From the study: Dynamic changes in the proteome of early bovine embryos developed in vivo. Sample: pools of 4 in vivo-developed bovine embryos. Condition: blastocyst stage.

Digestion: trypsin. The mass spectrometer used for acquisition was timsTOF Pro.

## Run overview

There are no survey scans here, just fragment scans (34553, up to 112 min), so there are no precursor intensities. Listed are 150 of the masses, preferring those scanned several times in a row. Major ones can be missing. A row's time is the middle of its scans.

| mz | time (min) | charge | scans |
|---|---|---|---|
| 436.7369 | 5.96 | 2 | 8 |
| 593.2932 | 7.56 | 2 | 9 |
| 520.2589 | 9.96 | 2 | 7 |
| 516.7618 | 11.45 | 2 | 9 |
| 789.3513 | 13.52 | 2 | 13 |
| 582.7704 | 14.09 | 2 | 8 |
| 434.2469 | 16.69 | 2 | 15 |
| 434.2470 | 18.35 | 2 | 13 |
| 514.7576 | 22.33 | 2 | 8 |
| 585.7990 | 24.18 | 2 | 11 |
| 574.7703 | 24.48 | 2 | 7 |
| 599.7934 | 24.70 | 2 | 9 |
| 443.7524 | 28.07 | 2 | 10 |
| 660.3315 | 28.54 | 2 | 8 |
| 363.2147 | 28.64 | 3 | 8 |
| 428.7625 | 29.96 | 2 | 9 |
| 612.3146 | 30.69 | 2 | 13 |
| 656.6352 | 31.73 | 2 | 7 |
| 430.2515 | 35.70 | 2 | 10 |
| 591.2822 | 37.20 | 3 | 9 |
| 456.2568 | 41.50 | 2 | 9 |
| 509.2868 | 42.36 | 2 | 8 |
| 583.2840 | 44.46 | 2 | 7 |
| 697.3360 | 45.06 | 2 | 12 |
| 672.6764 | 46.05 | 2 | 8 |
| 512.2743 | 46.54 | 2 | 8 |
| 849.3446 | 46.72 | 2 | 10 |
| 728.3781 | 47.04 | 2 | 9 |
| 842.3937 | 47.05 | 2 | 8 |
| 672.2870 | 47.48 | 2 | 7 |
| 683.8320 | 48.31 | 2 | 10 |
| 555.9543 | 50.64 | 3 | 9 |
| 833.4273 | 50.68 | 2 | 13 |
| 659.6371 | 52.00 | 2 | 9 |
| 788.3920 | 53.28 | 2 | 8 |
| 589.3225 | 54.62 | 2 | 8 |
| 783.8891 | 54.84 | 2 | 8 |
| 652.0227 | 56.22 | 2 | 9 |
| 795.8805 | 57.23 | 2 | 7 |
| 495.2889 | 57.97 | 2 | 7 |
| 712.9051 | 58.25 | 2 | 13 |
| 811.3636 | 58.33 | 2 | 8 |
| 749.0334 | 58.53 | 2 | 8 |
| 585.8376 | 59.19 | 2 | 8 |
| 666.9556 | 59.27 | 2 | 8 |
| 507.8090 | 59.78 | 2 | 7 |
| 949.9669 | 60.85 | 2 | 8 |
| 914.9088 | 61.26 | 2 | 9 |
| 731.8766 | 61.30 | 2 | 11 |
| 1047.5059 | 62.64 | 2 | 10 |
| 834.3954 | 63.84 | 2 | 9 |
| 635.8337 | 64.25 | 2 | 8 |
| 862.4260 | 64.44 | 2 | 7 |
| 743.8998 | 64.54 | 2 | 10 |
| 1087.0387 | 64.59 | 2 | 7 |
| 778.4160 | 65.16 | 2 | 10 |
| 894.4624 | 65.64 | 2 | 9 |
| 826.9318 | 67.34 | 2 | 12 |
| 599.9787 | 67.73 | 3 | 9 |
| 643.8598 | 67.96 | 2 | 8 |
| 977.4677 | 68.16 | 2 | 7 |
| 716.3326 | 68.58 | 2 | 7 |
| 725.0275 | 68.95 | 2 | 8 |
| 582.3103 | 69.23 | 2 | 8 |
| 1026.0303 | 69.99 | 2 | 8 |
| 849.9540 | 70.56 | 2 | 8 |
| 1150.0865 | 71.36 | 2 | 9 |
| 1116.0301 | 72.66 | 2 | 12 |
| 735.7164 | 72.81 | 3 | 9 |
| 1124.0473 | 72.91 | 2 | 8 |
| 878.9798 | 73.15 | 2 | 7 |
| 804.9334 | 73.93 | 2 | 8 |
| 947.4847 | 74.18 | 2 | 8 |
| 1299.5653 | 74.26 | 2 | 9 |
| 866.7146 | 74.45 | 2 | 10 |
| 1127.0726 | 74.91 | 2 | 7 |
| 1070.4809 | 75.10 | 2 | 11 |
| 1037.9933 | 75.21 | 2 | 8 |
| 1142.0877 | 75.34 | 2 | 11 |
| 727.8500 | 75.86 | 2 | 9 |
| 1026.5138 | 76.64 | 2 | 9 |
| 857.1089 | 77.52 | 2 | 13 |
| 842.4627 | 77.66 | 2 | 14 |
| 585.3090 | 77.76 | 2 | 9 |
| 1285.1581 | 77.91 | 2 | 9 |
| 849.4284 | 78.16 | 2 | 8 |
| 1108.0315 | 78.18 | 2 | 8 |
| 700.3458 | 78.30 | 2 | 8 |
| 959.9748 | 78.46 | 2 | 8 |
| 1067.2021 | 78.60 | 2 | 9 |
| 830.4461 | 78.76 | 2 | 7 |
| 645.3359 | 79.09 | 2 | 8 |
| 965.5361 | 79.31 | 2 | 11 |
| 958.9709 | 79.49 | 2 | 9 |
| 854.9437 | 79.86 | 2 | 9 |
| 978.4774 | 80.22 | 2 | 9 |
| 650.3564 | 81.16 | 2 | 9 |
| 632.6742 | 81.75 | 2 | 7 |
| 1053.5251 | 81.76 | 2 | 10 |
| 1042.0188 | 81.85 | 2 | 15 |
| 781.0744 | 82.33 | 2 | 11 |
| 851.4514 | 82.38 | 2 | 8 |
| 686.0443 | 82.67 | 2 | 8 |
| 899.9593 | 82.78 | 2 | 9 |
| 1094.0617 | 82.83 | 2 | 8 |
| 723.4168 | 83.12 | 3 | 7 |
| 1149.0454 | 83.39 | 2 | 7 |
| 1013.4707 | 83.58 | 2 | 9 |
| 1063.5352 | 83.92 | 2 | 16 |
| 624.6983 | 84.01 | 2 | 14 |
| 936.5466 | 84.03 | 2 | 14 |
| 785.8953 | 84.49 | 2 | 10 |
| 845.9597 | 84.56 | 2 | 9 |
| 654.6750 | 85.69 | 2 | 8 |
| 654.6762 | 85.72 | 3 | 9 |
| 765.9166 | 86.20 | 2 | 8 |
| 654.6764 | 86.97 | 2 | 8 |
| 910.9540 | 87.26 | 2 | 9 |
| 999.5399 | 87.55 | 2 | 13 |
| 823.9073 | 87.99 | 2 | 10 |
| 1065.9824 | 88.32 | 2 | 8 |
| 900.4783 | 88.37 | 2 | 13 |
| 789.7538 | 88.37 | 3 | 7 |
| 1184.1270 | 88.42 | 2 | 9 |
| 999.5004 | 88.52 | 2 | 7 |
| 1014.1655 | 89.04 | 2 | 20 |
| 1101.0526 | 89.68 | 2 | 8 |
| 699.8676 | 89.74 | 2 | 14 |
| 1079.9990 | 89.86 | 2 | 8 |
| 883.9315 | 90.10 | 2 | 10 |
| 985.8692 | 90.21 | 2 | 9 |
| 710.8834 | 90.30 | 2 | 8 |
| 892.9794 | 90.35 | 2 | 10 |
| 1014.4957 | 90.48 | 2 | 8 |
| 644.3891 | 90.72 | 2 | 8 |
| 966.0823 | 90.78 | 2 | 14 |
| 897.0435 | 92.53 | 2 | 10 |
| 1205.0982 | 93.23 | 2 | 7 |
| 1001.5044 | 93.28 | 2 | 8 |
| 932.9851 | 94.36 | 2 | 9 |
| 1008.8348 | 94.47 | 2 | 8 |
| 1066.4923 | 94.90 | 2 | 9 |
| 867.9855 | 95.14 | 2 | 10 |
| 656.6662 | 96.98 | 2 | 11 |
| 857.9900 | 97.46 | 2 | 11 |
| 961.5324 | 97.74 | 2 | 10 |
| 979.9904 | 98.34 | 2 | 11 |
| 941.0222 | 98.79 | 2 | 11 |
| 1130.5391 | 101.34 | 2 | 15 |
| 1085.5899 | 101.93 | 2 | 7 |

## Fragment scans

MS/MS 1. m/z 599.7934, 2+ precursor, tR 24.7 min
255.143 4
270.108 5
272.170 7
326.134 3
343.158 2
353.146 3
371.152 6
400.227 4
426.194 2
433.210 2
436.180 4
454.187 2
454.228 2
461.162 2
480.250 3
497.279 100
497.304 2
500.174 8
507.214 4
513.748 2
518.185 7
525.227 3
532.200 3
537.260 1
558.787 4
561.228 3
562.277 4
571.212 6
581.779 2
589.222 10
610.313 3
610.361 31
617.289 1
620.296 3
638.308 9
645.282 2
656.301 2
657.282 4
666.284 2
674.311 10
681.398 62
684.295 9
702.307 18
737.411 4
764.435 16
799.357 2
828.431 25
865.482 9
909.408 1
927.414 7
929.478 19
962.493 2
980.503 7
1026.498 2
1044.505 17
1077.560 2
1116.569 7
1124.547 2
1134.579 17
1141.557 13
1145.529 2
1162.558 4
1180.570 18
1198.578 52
Assignment: GPDTM(ox)ALPQPR (prob. 99%)
Protein: Major vault protein (MVP, Q3SYU9)
Assignments: {"y2+": 272.170, "y3+": 400.227, "y4+": 497.279, "y5+": 610.361, "y6+": 681.398, "y7+": 828.431, "y8+": 929.478, "y9+": 1044.505, "y10+": 1141.557, "b3+": 270.108, "b4+": 371.152, "b5+": 518.185, "b6+": 589.222, "b7+": 702.307, "b8+": 799.357, "b9+": 927.414, "y2-NH3+": 255.143, "y4-NH3+": 480.250, "y7-CH4SO+": 764.435, "y8-CH4SO+": 865.482, "y9-CH4SO+": 980.503, "y9-H2O+": 1026.498, "y9-H2O++": 513.748, "y10-CH4SO+": 1077.560, "y10-H2O++": 562.277, "b4-H2O+": 353.146, "b5-CH4SO+": 454.187, "b5-H2O+": 500.174, "b6-CH4SO+": 525.227, "b6-H2O+": 571.212, "b7-CH4SO+": 638.308, "b7-H2O+": 684.295, "b9-H2O+": 909.408, "a4+": 343.158, "a6+": 561.228, "a7+": 674.311, "precursor+": 1198.578, "int TM(ox)AL": 433.210, "int PDTM(ox)": 461.162, "int PDTM(ox)A": 532.200, "int PDTM(ox)AL": 645.282}

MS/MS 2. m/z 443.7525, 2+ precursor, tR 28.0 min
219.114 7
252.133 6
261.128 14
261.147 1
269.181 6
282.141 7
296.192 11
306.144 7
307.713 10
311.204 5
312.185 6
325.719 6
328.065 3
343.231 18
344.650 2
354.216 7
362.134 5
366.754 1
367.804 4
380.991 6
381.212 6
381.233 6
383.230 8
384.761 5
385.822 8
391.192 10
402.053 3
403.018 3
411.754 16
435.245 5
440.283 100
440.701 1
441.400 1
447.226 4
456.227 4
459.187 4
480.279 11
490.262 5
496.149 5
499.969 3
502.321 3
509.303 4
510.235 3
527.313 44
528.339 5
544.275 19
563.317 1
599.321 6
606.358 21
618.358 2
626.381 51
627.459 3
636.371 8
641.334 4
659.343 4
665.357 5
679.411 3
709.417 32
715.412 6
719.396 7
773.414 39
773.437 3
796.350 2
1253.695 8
Assignment: LM(ox)VSPPVK (prob. 99%)
Protein: Protein-arginine deiminase (PADI6, A0AAA9TGP5)
Assignments: {"y3+": 343.231, "y4+": 440.283, "y5+": 527.313, "y6+": 626.381, "y7+": 773.414, "b4+": 447.226, "b5+": 544.275, "y5-H2O+": 509.303, "y7-CH4SO+": 709.417, "b3-CH4SO+": 296.192, "b5-CH4SO+": 480.279, "precursor-CH4SO++": 411.754, "int SPP": 282.141, "int VSPP": 381.212}

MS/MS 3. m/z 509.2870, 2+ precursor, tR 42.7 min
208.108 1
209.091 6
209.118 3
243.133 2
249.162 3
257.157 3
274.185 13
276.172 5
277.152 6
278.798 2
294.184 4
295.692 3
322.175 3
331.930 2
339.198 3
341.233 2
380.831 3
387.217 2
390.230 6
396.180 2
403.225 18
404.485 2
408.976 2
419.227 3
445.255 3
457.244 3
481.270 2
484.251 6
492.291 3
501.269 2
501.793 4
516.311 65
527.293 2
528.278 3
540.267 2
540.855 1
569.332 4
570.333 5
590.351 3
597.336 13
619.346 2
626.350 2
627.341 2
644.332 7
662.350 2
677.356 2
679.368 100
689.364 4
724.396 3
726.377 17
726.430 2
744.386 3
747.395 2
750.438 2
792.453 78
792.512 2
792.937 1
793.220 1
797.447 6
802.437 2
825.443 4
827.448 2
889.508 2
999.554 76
Assignment: QPIYLEVR (prob. 99%)
Protein: Zona pellucida sperm-binding protein 2 (ZP2, Q9BH10)
Assignments: {"y2+": 274.185, "y3+": 403.225, "y4+": 516.311, "y5+": 679.368, "y6+": 792.453, "y7+": 889.508, "y7++": 445.255, "b3+": 339.198, "b6+": 744.386, "y2-NH3+": 257.157, "y5-NH3+": 662.350, "b2-H2O+": 208.108, "b2-NH3+": 209.091, "b3-NH3+": 322.175, "b4-H2O+": 484.251, "b5-H2O+": 597.336, "b6-H2O+": 726.377, "b7-H2O+": 825.443, "int LE": 243.133, "int IY": 277.152}

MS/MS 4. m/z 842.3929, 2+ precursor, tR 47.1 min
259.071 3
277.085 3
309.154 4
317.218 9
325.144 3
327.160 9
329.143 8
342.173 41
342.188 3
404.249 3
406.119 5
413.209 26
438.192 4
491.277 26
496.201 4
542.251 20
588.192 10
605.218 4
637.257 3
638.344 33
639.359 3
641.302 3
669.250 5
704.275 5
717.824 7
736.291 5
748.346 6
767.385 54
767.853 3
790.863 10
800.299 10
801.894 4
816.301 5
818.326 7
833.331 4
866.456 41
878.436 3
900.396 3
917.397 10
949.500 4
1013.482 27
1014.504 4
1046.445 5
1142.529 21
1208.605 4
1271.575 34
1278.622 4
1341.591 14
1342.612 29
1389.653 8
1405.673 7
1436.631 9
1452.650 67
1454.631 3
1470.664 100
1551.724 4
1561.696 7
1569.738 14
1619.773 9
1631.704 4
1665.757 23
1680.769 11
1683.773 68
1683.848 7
Assignment: NVQAEEM(ox)VEFSSGLK (prob. 99%)
Protein: ATP synthase F(1) complex subunit alpha, mitochondrial (ATP5F1A, P19483)
Assignments: {"y3+": 317.218, "y4+": 404.249, "y5+": 491.277, "y6+": 638.344, "y7+": 767.385, "y8+": 866.456, "y9+": 1013.482, "y10+": 1142.529, "y11+": 1271.575, "y12+": 1342.612, "y13+": 1470.664, "y14+": 1569.738, "b3+": 342.173, "b4+": 413.209, "b5+": 542.251, "b7+": 818.326, "b8+": 917.397, "b9+": 1046.445, "y13-H2O+": 1452.650, "y14-H2O+": 1551.724, "b3-NH3+": 325.144, "precursor+": 1683.773, "int EM(ox)-H2O": 259.071, "int EM(ox)": 277.085, "int QAE": 329.143}

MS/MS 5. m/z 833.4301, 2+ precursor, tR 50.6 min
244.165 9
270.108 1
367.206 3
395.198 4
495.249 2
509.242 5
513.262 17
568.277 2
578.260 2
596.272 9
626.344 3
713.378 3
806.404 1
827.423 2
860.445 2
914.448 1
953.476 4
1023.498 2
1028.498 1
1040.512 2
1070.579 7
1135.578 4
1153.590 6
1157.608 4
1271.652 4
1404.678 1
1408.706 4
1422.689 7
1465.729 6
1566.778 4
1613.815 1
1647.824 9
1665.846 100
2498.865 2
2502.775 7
Assignment: VTGHNSPLFSLPGDPK (prob. 99%)
Protein: Oviduct-specific glycoprotein (OVGP1, Q28042)
Assignments: {"y2+": 244.165, "y5+": 513.262, "y6+": 626.344, "y7+": 713.378, "y8+": 860.445, "y10+": 1070.579, "y11+": 1157.608, "y12+": 1271.652, "y13+": 1408.706, "y14+": 1465.729, "y15+": 1566.778, "b4+": 395.198, "b5+": 509.242, "b6+": 596.272, "b8+": 806.404, "b9+": 953.476, "b10+": 1040.512, "b11+": 1153.590, "b14+": 1422.689, "y5-H2O+": 495.249, "b6-H2O+": 578.260, "b11-H2O+": 1135.578, "b14-H2O+": 1404.678, "a4+": 367.206, "a6+": 568.277, "precursor+": 1665.846, "int PGD": 270.108}

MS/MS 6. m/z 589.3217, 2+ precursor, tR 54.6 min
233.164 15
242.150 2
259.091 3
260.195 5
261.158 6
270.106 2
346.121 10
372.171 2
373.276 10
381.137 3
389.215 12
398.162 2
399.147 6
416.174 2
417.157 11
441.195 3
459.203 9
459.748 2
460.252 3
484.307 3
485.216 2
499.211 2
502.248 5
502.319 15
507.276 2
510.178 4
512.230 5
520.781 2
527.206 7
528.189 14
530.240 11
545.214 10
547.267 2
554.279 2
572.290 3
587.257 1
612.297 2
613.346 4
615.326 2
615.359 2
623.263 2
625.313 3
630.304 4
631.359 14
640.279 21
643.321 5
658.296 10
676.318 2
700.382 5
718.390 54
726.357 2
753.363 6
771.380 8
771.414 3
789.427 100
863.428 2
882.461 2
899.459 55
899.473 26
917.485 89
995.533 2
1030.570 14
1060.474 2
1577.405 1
Assignment: FLQASEELLK (prob. 99%)
Protein: Nucleoside diphosphate kinase B (NME2, Q3T0Q4)
Assignments: {"y2+": 260.195, "y3+": 373.276, "y4+": 502.319, "y5+": 631.359, "y6+": 718.390, "y7+": 789.427, "y8+": 917.485, "y9+": 1030.570, "b2+": 261.158, "b3+": 389.215, "b4+": 460.252, "b6+": 676.318, "y4-H2O+": 484.307, "y5-H2O+": 613.346, "y6-H2O+": 700.382, "y7-H2O+": 771.414, "y8-H2O+": 899.473, "y9-NH3++": 507.276, "a2+": 233.164, "int LQ": 242.150, "int EE": 259.091, "int SEE": 346.121, "int EEL": 372.171, "int QASE": 416.174, "int ASEE": 417.157, "int SEEL": 459.203}

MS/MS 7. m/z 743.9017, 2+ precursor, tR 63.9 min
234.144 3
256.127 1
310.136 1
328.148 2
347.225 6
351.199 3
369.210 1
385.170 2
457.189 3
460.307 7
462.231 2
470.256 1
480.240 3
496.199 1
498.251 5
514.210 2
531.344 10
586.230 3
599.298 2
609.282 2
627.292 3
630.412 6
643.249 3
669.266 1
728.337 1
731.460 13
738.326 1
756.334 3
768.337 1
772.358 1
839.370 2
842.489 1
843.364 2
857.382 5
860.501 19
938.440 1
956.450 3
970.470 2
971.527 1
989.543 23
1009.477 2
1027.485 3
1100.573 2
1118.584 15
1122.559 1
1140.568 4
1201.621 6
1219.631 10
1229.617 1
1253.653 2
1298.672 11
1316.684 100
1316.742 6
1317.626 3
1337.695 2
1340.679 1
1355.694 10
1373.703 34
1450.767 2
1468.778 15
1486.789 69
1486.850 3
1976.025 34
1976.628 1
Assignment: LGPTEEETVALLSK (prob. 99%)
Protein: Inositol polyphosphate 1-phosphatase (INPP1, P21327)
Assignments: {"y2+": 234.144, "y3+": 347.225, "y4+": 460.307, "y5+": 531.344, "y6+": 630.412, "y7+": 731.460, "y8+": 860.501, "y9+": 989.543, "y10+": 1118.584, "y11+": 1219.631, "y12+": 1316.684, "y13+": 1373.703, "b4+": 369.210, "b5+": 498.251, "b6+": 627.292, "b7+": 756.334, "b8+": 857.382, "b9+": 956.450, "b10+": 1027.485, "b11+": 1140.568, "b12+": 1253.653, "b13+": 1340.679, "y8-H2O+": 842.489, "y9-H2O+": 971.527, "y10-H2O+": 1100.573, "y11-H2O+": 1201.621, "y12-H2O+": 1298.672, "y13-H2O+": 1355.694, "b4-H2O+": 351.199, "b5-H2O+": 480.240, "b6-H2O+": 609.282, "b7-H2O+": 738.326, "b8-H2O+": 839.370, "b9-H2O+": 938.440, "b10-H2O+": 1009.477, "b11-H2O+": 1122.559, "a5+": 470.256, "a6+": 599.298, "a7+": 728.337, "precursor+": 1486.789, "int GPT": 256.127, "int PTE-H2O": 310.136, "int PTE": 328.148, "int GPTE": 385.170, "int PTEE": 457.189, "int PTEEE": 586.230}

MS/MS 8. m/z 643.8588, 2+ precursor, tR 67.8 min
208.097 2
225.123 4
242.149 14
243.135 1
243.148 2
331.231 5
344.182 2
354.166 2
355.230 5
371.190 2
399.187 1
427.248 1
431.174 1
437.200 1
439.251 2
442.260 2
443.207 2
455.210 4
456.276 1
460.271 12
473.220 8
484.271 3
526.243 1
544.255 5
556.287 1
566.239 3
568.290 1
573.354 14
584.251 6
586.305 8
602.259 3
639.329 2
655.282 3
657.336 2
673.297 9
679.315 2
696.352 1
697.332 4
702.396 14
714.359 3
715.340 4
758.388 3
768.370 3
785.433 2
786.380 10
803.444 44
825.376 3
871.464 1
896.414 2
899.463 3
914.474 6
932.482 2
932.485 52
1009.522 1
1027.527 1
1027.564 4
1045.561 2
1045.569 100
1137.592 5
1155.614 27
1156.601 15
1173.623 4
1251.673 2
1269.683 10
Assignment: LQLETEIEALK (prob. 99%)
Protein: KRT18 protein (KRT18, A6H7D3)
Assignments: {"y3+": 331.231, "y4+": 460.271, "y5+": 573.354, "y6+": 702.396, "y7+": 803.444, "y8+": 932.485, "y9+": 1045.569, "y10+": 1173.623, "b2+": 242.149, "b3+": 355.230, "b4+": 484.271, "b6+": 714.359, "b9+": 1027.527, "y4-H2O+": 442.260, "y7-H2O+": 785.433, "y8-H2O+": 914.474, "y9-H2O+": 1027.564, "y10-H2O+": 1155.614, "y10-NH3+": 1156.601, "b2-NH3+": 225.123, "b5-NH3+": 568.290, "b6-H2O+": 696.352, "b6-NH3+": 697.332, "a4+": 456.276, "int QLE": 371.190, "int IEAL": 427.248, "int EIEA": 443.207, "int LETE": 473.220}

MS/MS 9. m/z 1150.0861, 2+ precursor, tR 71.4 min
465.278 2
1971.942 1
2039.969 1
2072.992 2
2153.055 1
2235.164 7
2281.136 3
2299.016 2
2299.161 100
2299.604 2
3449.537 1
Assignment: IITHPNFNGNTLDNDIM(ox)LIK (prob. 90%)
Protein: Trypsin (P00761, Sus scrofa), a common contaminant
Assignments: {"y17+": 1971.942, "y18+": 2072.992, "b4+": 465.278, "b18+": 2039.969, "b19+": 2153.055, "precursor+": 2299.161}

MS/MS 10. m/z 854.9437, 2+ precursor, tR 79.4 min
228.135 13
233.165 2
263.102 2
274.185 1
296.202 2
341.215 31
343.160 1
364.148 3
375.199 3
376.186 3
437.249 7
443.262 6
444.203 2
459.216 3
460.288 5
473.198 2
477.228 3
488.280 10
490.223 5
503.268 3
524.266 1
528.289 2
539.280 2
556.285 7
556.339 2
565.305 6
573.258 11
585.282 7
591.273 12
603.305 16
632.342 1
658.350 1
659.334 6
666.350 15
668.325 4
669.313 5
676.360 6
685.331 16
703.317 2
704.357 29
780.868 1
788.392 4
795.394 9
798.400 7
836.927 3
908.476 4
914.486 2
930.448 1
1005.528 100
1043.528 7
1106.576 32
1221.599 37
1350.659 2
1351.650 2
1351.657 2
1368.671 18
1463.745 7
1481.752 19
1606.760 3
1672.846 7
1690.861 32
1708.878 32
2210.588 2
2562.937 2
Assignment: INLFDTPLETQYVR (prob. 99%)
Protein: Lactadherin (MFGE8, Q95114)
Assignments: {"y2+": 274.185, "y3+": 437.249, "y4+": 565.305, "y5+": 666.350, "y6+": 795.394, "y7+": 908.476, "y8+": 1005.528, "y8++": 503.268, "y9+": 1106.576, "y10+": 1221.599, "y11+": 1368.671, "y12+": 1481.752, "y13++": 798.400, "b2+": 228.135, "b3+": 341.215, "b4+": 488.280, "b5+": 603.305, "b6+": 704.357, "b8+": 914.486, "b9+": 1043.528, "y11-H2O+": 1350.659, "y11-NH3+": 1351.650, "y12-H2O+": 1463.745, "a4+": 460.288, "a6+": 676.360, "precursor+": 1708.878, "int FD": 263.102, "int FDT": 364.148, "int NLF": 375.199, "int LFD": 376.186, "int LFDT": 477.228, "int NLFD": 490.223, "y11-H2O+ isotope": 1351.657}

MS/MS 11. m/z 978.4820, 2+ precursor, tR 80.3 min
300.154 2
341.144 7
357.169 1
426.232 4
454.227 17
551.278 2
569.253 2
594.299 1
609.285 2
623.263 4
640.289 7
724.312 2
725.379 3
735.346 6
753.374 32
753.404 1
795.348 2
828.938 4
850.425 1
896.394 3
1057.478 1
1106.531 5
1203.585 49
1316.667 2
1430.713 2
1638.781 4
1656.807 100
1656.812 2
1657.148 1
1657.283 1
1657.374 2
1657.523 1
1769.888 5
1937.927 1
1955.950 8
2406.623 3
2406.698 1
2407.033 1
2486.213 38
Assignment: DAIPENLPPLTADFAEDK (prob. 99%)
Protein: Albumin (ALB, P02769)
Assignments: {"y5+": 609.285, "y6+": 724.312, "y7+": 795.348, "y8+": 896.394, "y10+": 1106.531, "y11+": 1203.585, "y12+": 1316.667, "y13+": 1430.713, "y15+": 1656.812, "y16+": 1769.888, "b3+": 300.154, "b6+": 640.289, "b7+": 753.374, "b8+": 850.425, "y15-H2O+": 1638.781, "b6-NH3+": 623.263, "a7+": 725.379, "precursor+": 1955.950, "int PEN": 341.144, "int IPEN": 454.227, "int PENLP": 551.278}

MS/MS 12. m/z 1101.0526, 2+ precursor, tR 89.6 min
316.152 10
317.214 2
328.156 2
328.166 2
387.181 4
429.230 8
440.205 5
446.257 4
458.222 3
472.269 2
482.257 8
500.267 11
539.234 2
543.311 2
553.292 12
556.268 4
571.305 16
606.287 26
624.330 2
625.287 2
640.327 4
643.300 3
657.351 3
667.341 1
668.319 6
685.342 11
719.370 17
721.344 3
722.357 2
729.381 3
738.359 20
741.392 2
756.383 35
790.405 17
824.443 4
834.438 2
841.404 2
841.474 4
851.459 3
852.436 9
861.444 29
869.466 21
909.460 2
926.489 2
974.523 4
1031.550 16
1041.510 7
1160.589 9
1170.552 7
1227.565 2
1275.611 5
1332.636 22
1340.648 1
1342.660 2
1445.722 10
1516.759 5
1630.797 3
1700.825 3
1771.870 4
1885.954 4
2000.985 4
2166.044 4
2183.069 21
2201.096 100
Assignment: SLDLAANALGDEGIAALC(cam)EGLK (prob. 99%)
Protein: NACHT, LRR and PYD domains-containing protein 5 (NLRP5, Q647I9)
Assignments: {"y3+": 317.214, "y4+": 446.257, "y5+": 606.287, "y6+": 719.370, "y7+": 790.405, "y8+": 861.444, "y9+": 974.523, "y10+": 1031.550, "y11+": 1160.589, "y12+": 1275.611, "y13+": 1332.636, "y14+": 1445.722, "y15+": 1516.759, "y16+": 1630.797, "y19+": 1885.954, "y20+": 2000.985, "b3+": 316.152, "b4+": 429.230, "b5+": 500.267, "b6+": 571.305, "b7+": 685.342, "b8+": 756.383, "b9+": 869.466, "b10+": 926.489, "b11+": 1041.510, "b12+": 1170.552, "b13+": 1227.565, "b14+": 1340.648, "b5-H2O+": 482.257, "b6-H2O+": 553.292, "b7-H2O+": 667.341, "b7-NH3+": 668.319, "b9-H2O+": 851.459, "b9-NH3+": 852.436, "b10-NH3+": 909.460, "a5+": 472.269, "a6+": 543.311, "a7+": 657.351, "a9+": 841.474, "precursor+": 2201.096}

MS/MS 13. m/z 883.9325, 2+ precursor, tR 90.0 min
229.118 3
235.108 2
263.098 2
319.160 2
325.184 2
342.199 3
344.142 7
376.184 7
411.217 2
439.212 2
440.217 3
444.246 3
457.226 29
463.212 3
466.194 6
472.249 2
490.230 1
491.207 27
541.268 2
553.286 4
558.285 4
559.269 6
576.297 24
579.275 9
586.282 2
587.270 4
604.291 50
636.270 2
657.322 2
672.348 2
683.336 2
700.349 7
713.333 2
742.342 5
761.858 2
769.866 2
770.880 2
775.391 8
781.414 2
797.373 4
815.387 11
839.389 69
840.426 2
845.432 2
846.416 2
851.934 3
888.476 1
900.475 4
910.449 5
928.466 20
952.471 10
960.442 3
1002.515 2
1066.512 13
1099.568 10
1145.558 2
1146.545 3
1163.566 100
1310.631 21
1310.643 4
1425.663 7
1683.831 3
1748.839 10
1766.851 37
Assignment: LDLDFPNLPYLM(ox)DGK (prob. 99%)
Protein: Glutathione S-transferase (GSTM3, Q2KIV8)
Assignments: {"y3+": 319.160, "y4+": 466.194, "y5+": 579.275, "y6+": 742.342, "y7+": 839.389, "y8+": 952.471, "y9+": 1066.512, "y10+": 1163.566, "y11+": 1310.643, "y12+": 1425.663, "y12++": 713.333, "y13++": 769.866, "b2+": 229.118, "b3+": 342.199, "b4+": 457.226, "b5+": 604.291, "b7+": 815.387, "b8+": 928.466, "y7-CH4SO+": 775.391, "y8-CH4SO+": 888.476, "y9-CH4SO+": 1002.515, "y10-CH4SO+": 1099.568, "y10-H2O+": 1145.558, "y10-NH3+": 1146.545, "b4-H2O+": 439.212, "b5-H2O+": 586.282, "b6-H2O+": 683.336, "b7-H2O+": 797.373, "b8-H2O+": 910.449, "a5+": 576.297, "a8+": 900.475, "precursor-CH4SO++": 851.934, "precursor+": 1766.851, "int DF-CO": 235.108, "int DF": 263.098, "int PNL": 325.184, "int DLD": 344.142, "int LDF": 376.184, "int FPNL": 472.249, "int DLDF": 491.207}

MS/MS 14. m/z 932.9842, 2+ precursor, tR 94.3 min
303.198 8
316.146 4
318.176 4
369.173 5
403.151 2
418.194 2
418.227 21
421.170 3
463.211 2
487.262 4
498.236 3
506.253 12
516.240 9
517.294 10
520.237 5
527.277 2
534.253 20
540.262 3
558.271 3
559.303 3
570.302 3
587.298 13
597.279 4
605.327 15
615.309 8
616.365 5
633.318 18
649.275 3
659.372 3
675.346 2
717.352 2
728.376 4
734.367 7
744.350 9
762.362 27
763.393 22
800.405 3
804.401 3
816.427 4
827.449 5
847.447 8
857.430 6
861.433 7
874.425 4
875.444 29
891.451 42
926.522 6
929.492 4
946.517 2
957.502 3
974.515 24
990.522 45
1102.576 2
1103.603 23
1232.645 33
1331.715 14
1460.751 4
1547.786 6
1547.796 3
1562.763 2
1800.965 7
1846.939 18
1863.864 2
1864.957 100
Assignment: LGFSEVELVQM(ox)VVDGVK (prob. 99%)
Protein: Creatine kinase B-type (CKB, Q5EA61)
Assignments: {"y3+": 303.198, "y4+": 418.227, "y5+": 517.294, "y6+": 616.365, "y7+": 763.393, "y8+": 891.451, "y9+": 990.522, "y10+": 1103.603, "y11+": 1232.645, "y12+": 1331.715, "y13+": 1460.751, "y14+": 1547.796, "b3+": 318.176, "b5+": 534.253, "b6+": 633.318, "b7+": 762.362, "b8+": 875.444, "b9+": 974.515, "b10+": 1102.576, "b14+": 1562.763, "y8-NH3+": 874.425, "y9-CH4SO+": 926.522, "b5-H2O+": 516.240, "b6-H2O+": 615.309, "b7-H2O+": 744.350, "b8-H2O+": 857.430, "a6+": 605.327, "a7+": 734.367, "a8+": 847.447, "a9+": 946.517, "precursor+": 1864.957, "int SEV": 316.146, "int GFSE": 421.170}

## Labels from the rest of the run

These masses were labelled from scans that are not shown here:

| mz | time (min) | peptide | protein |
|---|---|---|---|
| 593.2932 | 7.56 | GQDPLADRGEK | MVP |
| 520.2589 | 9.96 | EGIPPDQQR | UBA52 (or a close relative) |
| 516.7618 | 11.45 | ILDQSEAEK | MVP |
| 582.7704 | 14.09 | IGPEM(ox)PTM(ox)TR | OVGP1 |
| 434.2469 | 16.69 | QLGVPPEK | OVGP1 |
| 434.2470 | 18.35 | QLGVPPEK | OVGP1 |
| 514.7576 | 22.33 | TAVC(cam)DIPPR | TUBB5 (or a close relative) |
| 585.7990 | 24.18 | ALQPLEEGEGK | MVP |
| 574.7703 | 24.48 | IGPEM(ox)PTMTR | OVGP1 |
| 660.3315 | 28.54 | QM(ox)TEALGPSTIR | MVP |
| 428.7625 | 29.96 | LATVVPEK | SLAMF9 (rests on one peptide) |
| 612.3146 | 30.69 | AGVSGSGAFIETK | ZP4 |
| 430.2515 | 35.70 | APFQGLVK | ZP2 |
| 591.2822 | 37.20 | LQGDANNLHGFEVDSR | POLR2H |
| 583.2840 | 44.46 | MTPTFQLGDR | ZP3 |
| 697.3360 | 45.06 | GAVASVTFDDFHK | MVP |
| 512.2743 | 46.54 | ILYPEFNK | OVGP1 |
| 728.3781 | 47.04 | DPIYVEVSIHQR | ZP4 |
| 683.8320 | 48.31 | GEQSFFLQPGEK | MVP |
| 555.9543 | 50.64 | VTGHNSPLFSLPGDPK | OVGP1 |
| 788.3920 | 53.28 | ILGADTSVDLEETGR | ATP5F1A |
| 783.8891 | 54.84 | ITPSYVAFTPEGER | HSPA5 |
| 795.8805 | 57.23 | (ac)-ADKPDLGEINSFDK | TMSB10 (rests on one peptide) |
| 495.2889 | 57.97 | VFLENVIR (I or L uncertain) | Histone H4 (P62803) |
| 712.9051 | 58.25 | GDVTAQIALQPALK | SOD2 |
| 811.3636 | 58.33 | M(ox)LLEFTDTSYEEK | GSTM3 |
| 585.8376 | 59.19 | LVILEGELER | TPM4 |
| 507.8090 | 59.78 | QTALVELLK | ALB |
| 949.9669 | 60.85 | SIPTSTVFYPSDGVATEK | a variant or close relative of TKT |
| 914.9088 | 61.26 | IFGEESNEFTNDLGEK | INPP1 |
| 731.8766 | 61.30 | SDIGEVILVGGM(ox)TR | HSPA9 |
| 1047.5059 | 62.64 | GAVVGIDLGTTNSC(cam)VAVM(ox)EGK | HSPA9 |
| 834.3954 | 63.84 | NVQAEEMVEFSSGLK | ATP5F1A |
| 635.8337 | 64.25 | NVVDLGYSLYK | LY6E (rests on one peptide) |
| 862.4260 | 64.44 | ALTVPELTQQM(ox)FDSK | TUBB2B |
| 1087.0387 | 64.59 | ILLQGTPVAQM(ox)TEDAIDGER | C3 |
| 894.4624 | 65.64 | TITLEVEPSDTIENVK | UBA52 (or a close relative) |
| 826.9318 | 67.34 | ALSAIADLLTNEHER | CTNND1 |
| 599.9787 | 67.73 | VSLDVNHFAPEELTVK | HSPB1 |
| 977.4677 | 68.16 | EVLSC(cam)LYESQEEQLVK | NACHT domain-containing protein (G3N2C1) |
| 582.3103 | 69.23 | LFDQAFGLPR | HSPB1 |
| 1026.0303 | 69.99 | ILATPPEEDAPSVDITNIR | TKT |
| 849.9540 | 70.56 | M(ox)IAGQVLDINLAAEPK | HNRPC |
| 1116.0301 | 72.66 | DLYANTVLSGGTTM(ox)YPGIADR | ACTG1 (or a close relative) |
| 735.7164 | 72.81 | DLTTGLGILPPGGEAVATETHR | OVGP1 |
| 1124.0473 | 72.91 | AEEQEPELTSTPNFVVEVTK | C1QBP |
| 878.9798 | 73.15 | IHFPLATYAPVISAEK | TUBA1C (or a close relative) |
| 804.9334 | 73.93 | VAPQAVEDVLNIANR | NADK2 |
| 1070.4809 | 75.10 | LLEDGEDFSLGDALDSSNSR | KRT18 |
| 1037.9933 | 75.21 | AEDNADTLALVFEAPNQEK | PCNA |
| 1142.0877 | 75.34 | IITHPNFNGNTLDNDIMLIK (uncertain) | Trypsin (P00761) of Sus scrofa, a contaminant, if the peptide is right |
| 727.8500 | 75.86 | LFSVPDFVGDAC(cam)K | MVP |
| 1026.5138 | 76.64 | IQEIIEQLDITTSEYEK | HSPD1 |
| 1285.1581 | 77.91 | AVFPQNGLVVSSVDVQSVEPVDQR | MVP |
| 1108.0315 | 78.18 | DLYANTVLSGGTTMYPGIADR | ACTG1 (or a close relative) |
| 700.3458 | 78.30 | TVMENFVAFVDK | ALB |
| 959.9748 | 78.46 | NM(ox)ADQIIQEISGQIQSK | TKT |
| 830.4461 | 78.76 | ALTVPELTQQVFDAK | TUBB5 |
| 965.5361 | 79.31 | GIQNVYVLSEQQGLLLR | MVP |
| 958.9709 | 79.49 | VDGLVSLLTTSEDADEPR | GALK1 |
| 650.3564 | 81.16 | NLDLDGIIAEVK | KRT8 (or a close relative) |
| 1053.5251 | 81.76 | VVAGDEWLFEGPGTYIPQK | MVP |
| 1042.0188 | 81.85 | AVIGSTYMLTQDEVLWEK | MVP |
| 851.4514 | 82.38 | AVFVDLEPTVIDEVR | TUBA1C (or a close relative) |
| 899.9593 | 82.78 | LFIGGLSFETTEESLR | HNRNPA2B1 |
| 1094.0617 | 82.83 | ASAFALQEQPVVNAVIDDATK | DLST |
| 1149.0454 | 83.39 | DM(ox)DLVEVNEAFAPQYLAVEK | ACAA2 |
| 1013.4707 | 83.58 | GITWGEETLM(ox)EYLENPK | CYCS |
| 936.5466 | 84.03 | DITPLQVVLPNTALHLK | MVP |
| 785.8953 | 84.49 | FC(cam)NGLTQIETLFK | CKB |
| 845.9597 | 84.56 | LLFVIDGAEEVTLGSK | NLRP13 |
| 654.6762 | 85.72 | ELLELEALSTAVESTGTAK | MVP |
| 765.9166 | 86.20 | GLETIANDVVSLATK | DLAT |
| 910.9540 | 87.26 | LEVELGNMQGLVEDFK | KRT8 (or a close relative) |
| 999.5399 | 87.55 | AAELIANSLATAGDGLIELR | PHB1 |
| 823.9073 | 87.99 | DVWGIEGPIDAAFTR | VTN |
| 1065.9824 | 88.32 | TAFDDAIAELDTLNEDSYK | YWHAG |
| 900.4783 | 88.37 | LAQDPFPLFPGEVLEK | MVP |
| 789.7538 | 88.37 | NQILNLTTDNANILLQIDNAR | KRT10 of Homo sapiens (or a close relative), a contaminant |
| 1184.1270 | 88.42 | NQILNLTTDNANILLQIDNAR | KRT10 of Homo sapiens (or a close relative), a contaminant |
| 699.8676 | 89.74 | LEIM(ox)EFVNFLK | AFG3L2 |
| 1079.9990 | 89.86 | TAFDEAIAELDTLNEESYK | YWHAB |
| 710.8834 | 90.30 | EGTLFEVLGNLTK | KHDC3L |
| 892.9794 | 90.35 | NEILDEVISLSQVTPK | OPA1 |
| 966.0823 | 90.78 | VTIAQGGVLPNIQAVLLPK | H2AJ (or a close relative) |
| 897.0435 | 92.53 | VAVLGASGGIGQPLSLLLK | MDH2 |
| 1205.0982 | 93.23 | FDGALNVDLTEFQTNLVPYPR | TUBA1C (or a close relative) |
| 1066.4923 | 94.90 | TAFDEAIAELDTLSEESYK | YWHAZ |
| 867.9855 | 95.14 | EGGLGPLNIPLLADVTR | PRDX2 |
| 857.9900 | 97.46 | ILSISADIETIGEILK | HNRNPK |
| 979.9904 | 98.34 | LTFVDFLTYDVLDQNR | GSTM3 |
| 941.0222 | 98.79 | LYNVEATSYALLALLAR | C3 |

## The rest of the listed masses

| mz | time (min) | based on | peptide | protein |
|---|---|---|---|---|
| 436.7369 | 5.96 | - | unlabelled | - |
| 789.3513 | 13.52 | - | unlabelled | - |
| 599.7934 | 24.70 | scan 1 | GPDTM(ox)ALPQPR | MVP |
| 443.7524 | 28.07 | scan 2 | LM(ox)VSPPVK | PADI6 |
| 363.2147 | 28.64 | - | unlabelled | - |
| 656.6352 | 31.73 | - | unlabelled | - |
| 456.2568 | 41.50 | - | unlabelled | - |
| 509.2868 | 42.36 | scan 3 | QPIYLEVR | ZP2 |
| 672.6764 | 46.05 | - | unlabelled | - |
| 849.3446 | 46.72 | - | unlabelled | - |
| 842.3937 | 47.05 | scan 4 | NVQAEEM(ox)VEFSSGLK | ATP5F1A |
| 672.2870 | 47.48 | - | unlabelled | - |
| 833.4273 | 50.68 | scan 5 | VTGHNSPLFSLPGDPK | OVGP1 |
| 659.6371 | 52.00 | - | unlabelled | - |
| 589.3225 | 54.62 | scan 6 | FLQASEELLK | NME2 |
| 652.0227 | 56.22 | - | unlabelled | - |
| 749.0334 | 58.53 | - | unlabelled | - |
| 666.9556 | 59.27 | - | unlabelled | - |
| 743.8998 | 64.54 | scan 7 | LGPTEEETVALLSK | INPP1 |
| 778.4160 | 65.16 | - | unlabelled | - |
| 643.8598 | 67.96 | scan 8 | LQLETEIEALK | KRT18 |
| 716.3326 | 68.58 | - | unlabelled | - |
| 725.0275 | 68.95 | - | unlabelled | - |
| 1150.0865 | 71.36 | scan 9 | IITHPNFNGNTLDNDIM(ox)LIK | Trypsin (P00761) of Sus scrofa, a contaminant |
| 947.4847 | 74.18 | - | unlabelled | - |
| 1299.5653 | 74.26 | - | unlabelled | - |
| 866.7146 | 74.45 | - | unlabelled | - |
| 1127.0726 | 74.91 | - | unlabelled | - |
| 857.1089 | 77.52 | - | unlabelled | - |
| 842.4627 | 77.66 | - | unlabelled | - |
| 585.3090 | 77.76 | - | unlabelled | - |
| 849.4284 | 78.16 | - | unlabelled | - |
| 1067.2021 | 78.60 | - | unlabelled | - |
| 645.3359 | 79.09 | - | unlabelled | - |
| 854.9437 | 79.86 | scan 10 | INLFDTPLETQYVR | MFGE8 |
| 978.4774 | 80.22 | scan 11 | DAIPENLPPLTADFAEDK | ALB |
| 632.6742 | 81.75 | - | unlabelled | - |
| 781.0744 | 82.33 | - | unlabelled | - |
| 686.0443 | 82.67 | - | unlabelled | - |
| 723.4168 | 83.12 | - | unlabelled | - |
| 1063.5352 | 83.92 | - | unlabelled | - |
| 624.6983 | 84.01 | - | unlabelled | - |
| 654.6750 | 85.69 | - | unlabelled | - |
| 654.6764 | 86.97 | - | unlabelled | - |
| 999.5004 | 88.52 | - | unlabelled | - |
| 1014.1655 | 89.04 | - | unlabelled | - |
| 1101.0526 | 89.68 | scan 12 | SLDLAANALGDEGIAALC(cam)EGLK | NLRP5 |
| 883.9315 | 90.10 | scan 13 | LDLDFPNLPYLM(ox)DGK | GSTM3 |
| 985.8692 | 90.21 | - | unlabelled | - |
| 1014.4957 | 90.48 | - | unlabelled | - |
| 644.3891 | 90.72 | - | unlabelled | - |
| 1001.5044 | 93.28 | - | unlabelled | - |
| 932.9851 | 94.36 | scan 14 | LGFSEVELVQM(ox)VVDGVK | CKB |
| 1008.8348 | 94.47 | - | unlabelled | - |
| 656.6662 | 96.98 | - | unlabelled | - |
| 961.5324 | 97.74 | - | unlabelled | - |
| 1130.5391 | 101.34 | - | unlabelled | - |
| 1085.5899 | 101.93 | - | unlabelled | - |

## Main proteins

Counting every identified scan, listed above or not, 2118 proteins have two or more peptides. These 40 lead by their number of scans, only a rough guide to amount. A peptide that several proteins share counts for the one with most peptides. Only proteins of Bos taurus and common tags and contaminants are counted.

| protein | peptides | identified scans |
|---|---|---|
| Major vault protein (MVP, Q3SYU9) | 62 | 584 |
| Oviduct-specific glycoprotein (OVGP1, Q28042) | 30 | 327 |
| Myosin-9 (MYH9, F1MQ37) | 81 | 270 |
| Filamin B (FLNB, E1BKX7) | 94 | 198 |
| Albumin (ALB, P02769) | 26 | 188 |
| Clusterin (CLU, P17697) | 19 | 177 |
| Zona pellucida sperm-binding protein 4 (ZP4, Q9BH11) | 17 | 175 |
| Zona pellucida sperm-binding protein 2 (ZP2, Q9BH10) | 20 | 162 |
| Actin, cytoplasmic 2 (ACTG1, P63258) | 21 | 141 |
| 60 kDa heat shock protein, mitochondrial (HSPD1, P31081) | 27 | 133 |
| Keratin, type II cytoskeletal 8 (KRT8, P05786) | 34 | 131 |
| Protein-arginine deiminase (PADI6, A0AAA9TGP5) | 24 | 130 |
| Glutathione S-transferase (GSTM3, Q2KIV8) | 17 | 119 |
| Creatine kinase B-type (CKB, Q5EA61) | 16 | 111 |
| Trypsin (P00761, Sus scrofa), a common contaminant | 10 | 108 |
| Low-density lipoprotein receptor-related protein 2 (LRP2, F1N6H1) | 62 | 106 |
| NACHT, LRR and PYD domains-containing protein 5 (NLRP5, Q647I9) | 34 | 106 |
| Stress-70 protein, mitochondrial (HSPA9, Q3ZCH0) | 27 | 105 |
| Alpha-actinin-1 (ACTN1, Q3B7N2) | 38 | 104 |
| Complement C3 (C3, Q2UVX4) | 25 | 102 |
| ATP synthase F(1) complex catalytic subunit beta, mitochondrial (ATP5F1B, P00829) | 21 | 102 |
| Dynamin-like GTPase OPA1, mitochondrial (OPA1, A0A3Q1LJL3) | 39 | 97 |
| NLR family pyrin domain containing 8 (NLRP8, E1BL33) | 33 | 96 |
| AHNAK nucleoprotein (AHNAK, A0A3Q1NE82) | 55 | 93 |
| Keratin, type II cytoskeletal 1 (KRT1, P04264, Homo sapiens), a common contaminant | 23 | 92 |
| Heat shock protein HSP 90-alpha (HSP90AA1, Q76LV2) | 30 | 89 |
| Zona pellucida sperm-binding protein 3 (ZP3, P48830) | 19 | 89 |
| Endoplasmic reticulum chaperone BiP (HSPA5, Q0VCX2) | 30 | 88 |
| Keratin, type I cytoskeletal 10 (KRT10, P13645, Homo sapiens), a common contaminant | 21 | 87 |
| Tubulin beta-5 chain (TUBB5, Q2KJD0) | 18 | 87 |
| ATP synthase F(1) complex subunit alpha, mitochondrial (ATP5F1A, P19483) | 20 | 85 |
| Transitional endoplasmic reticulum ATPase (VCP, Q3ZBT1) | 30 | 83 |
| 14-3-3 protein epsilon (YWHAE, P62261) | 17 | 83 |
| Fibronectin (FN1, P07589) | 32 | 82 |
| Heat shock cognate 71 kDa protein (HSPA8, P19120) | 24 | 80 |
| Sodium/potassium-transporting ATPase subunit alpha-1 (ATP1A1, Q08DA1) | 30 | 78 |
| Cullin-associated NEDD8-dissociated protein 1 (CAND1, A7MBJ5) | 30 | 76 |
| Aldo-keto reductase family 1 member B1 (AKR1B1, P16116) | 15 | 75 |
| Transketolase (TKT, Q6B855) | 19 | 73 |
| Elongation factor 2 (EEF2, Q3SYU2) | 33 | 71 |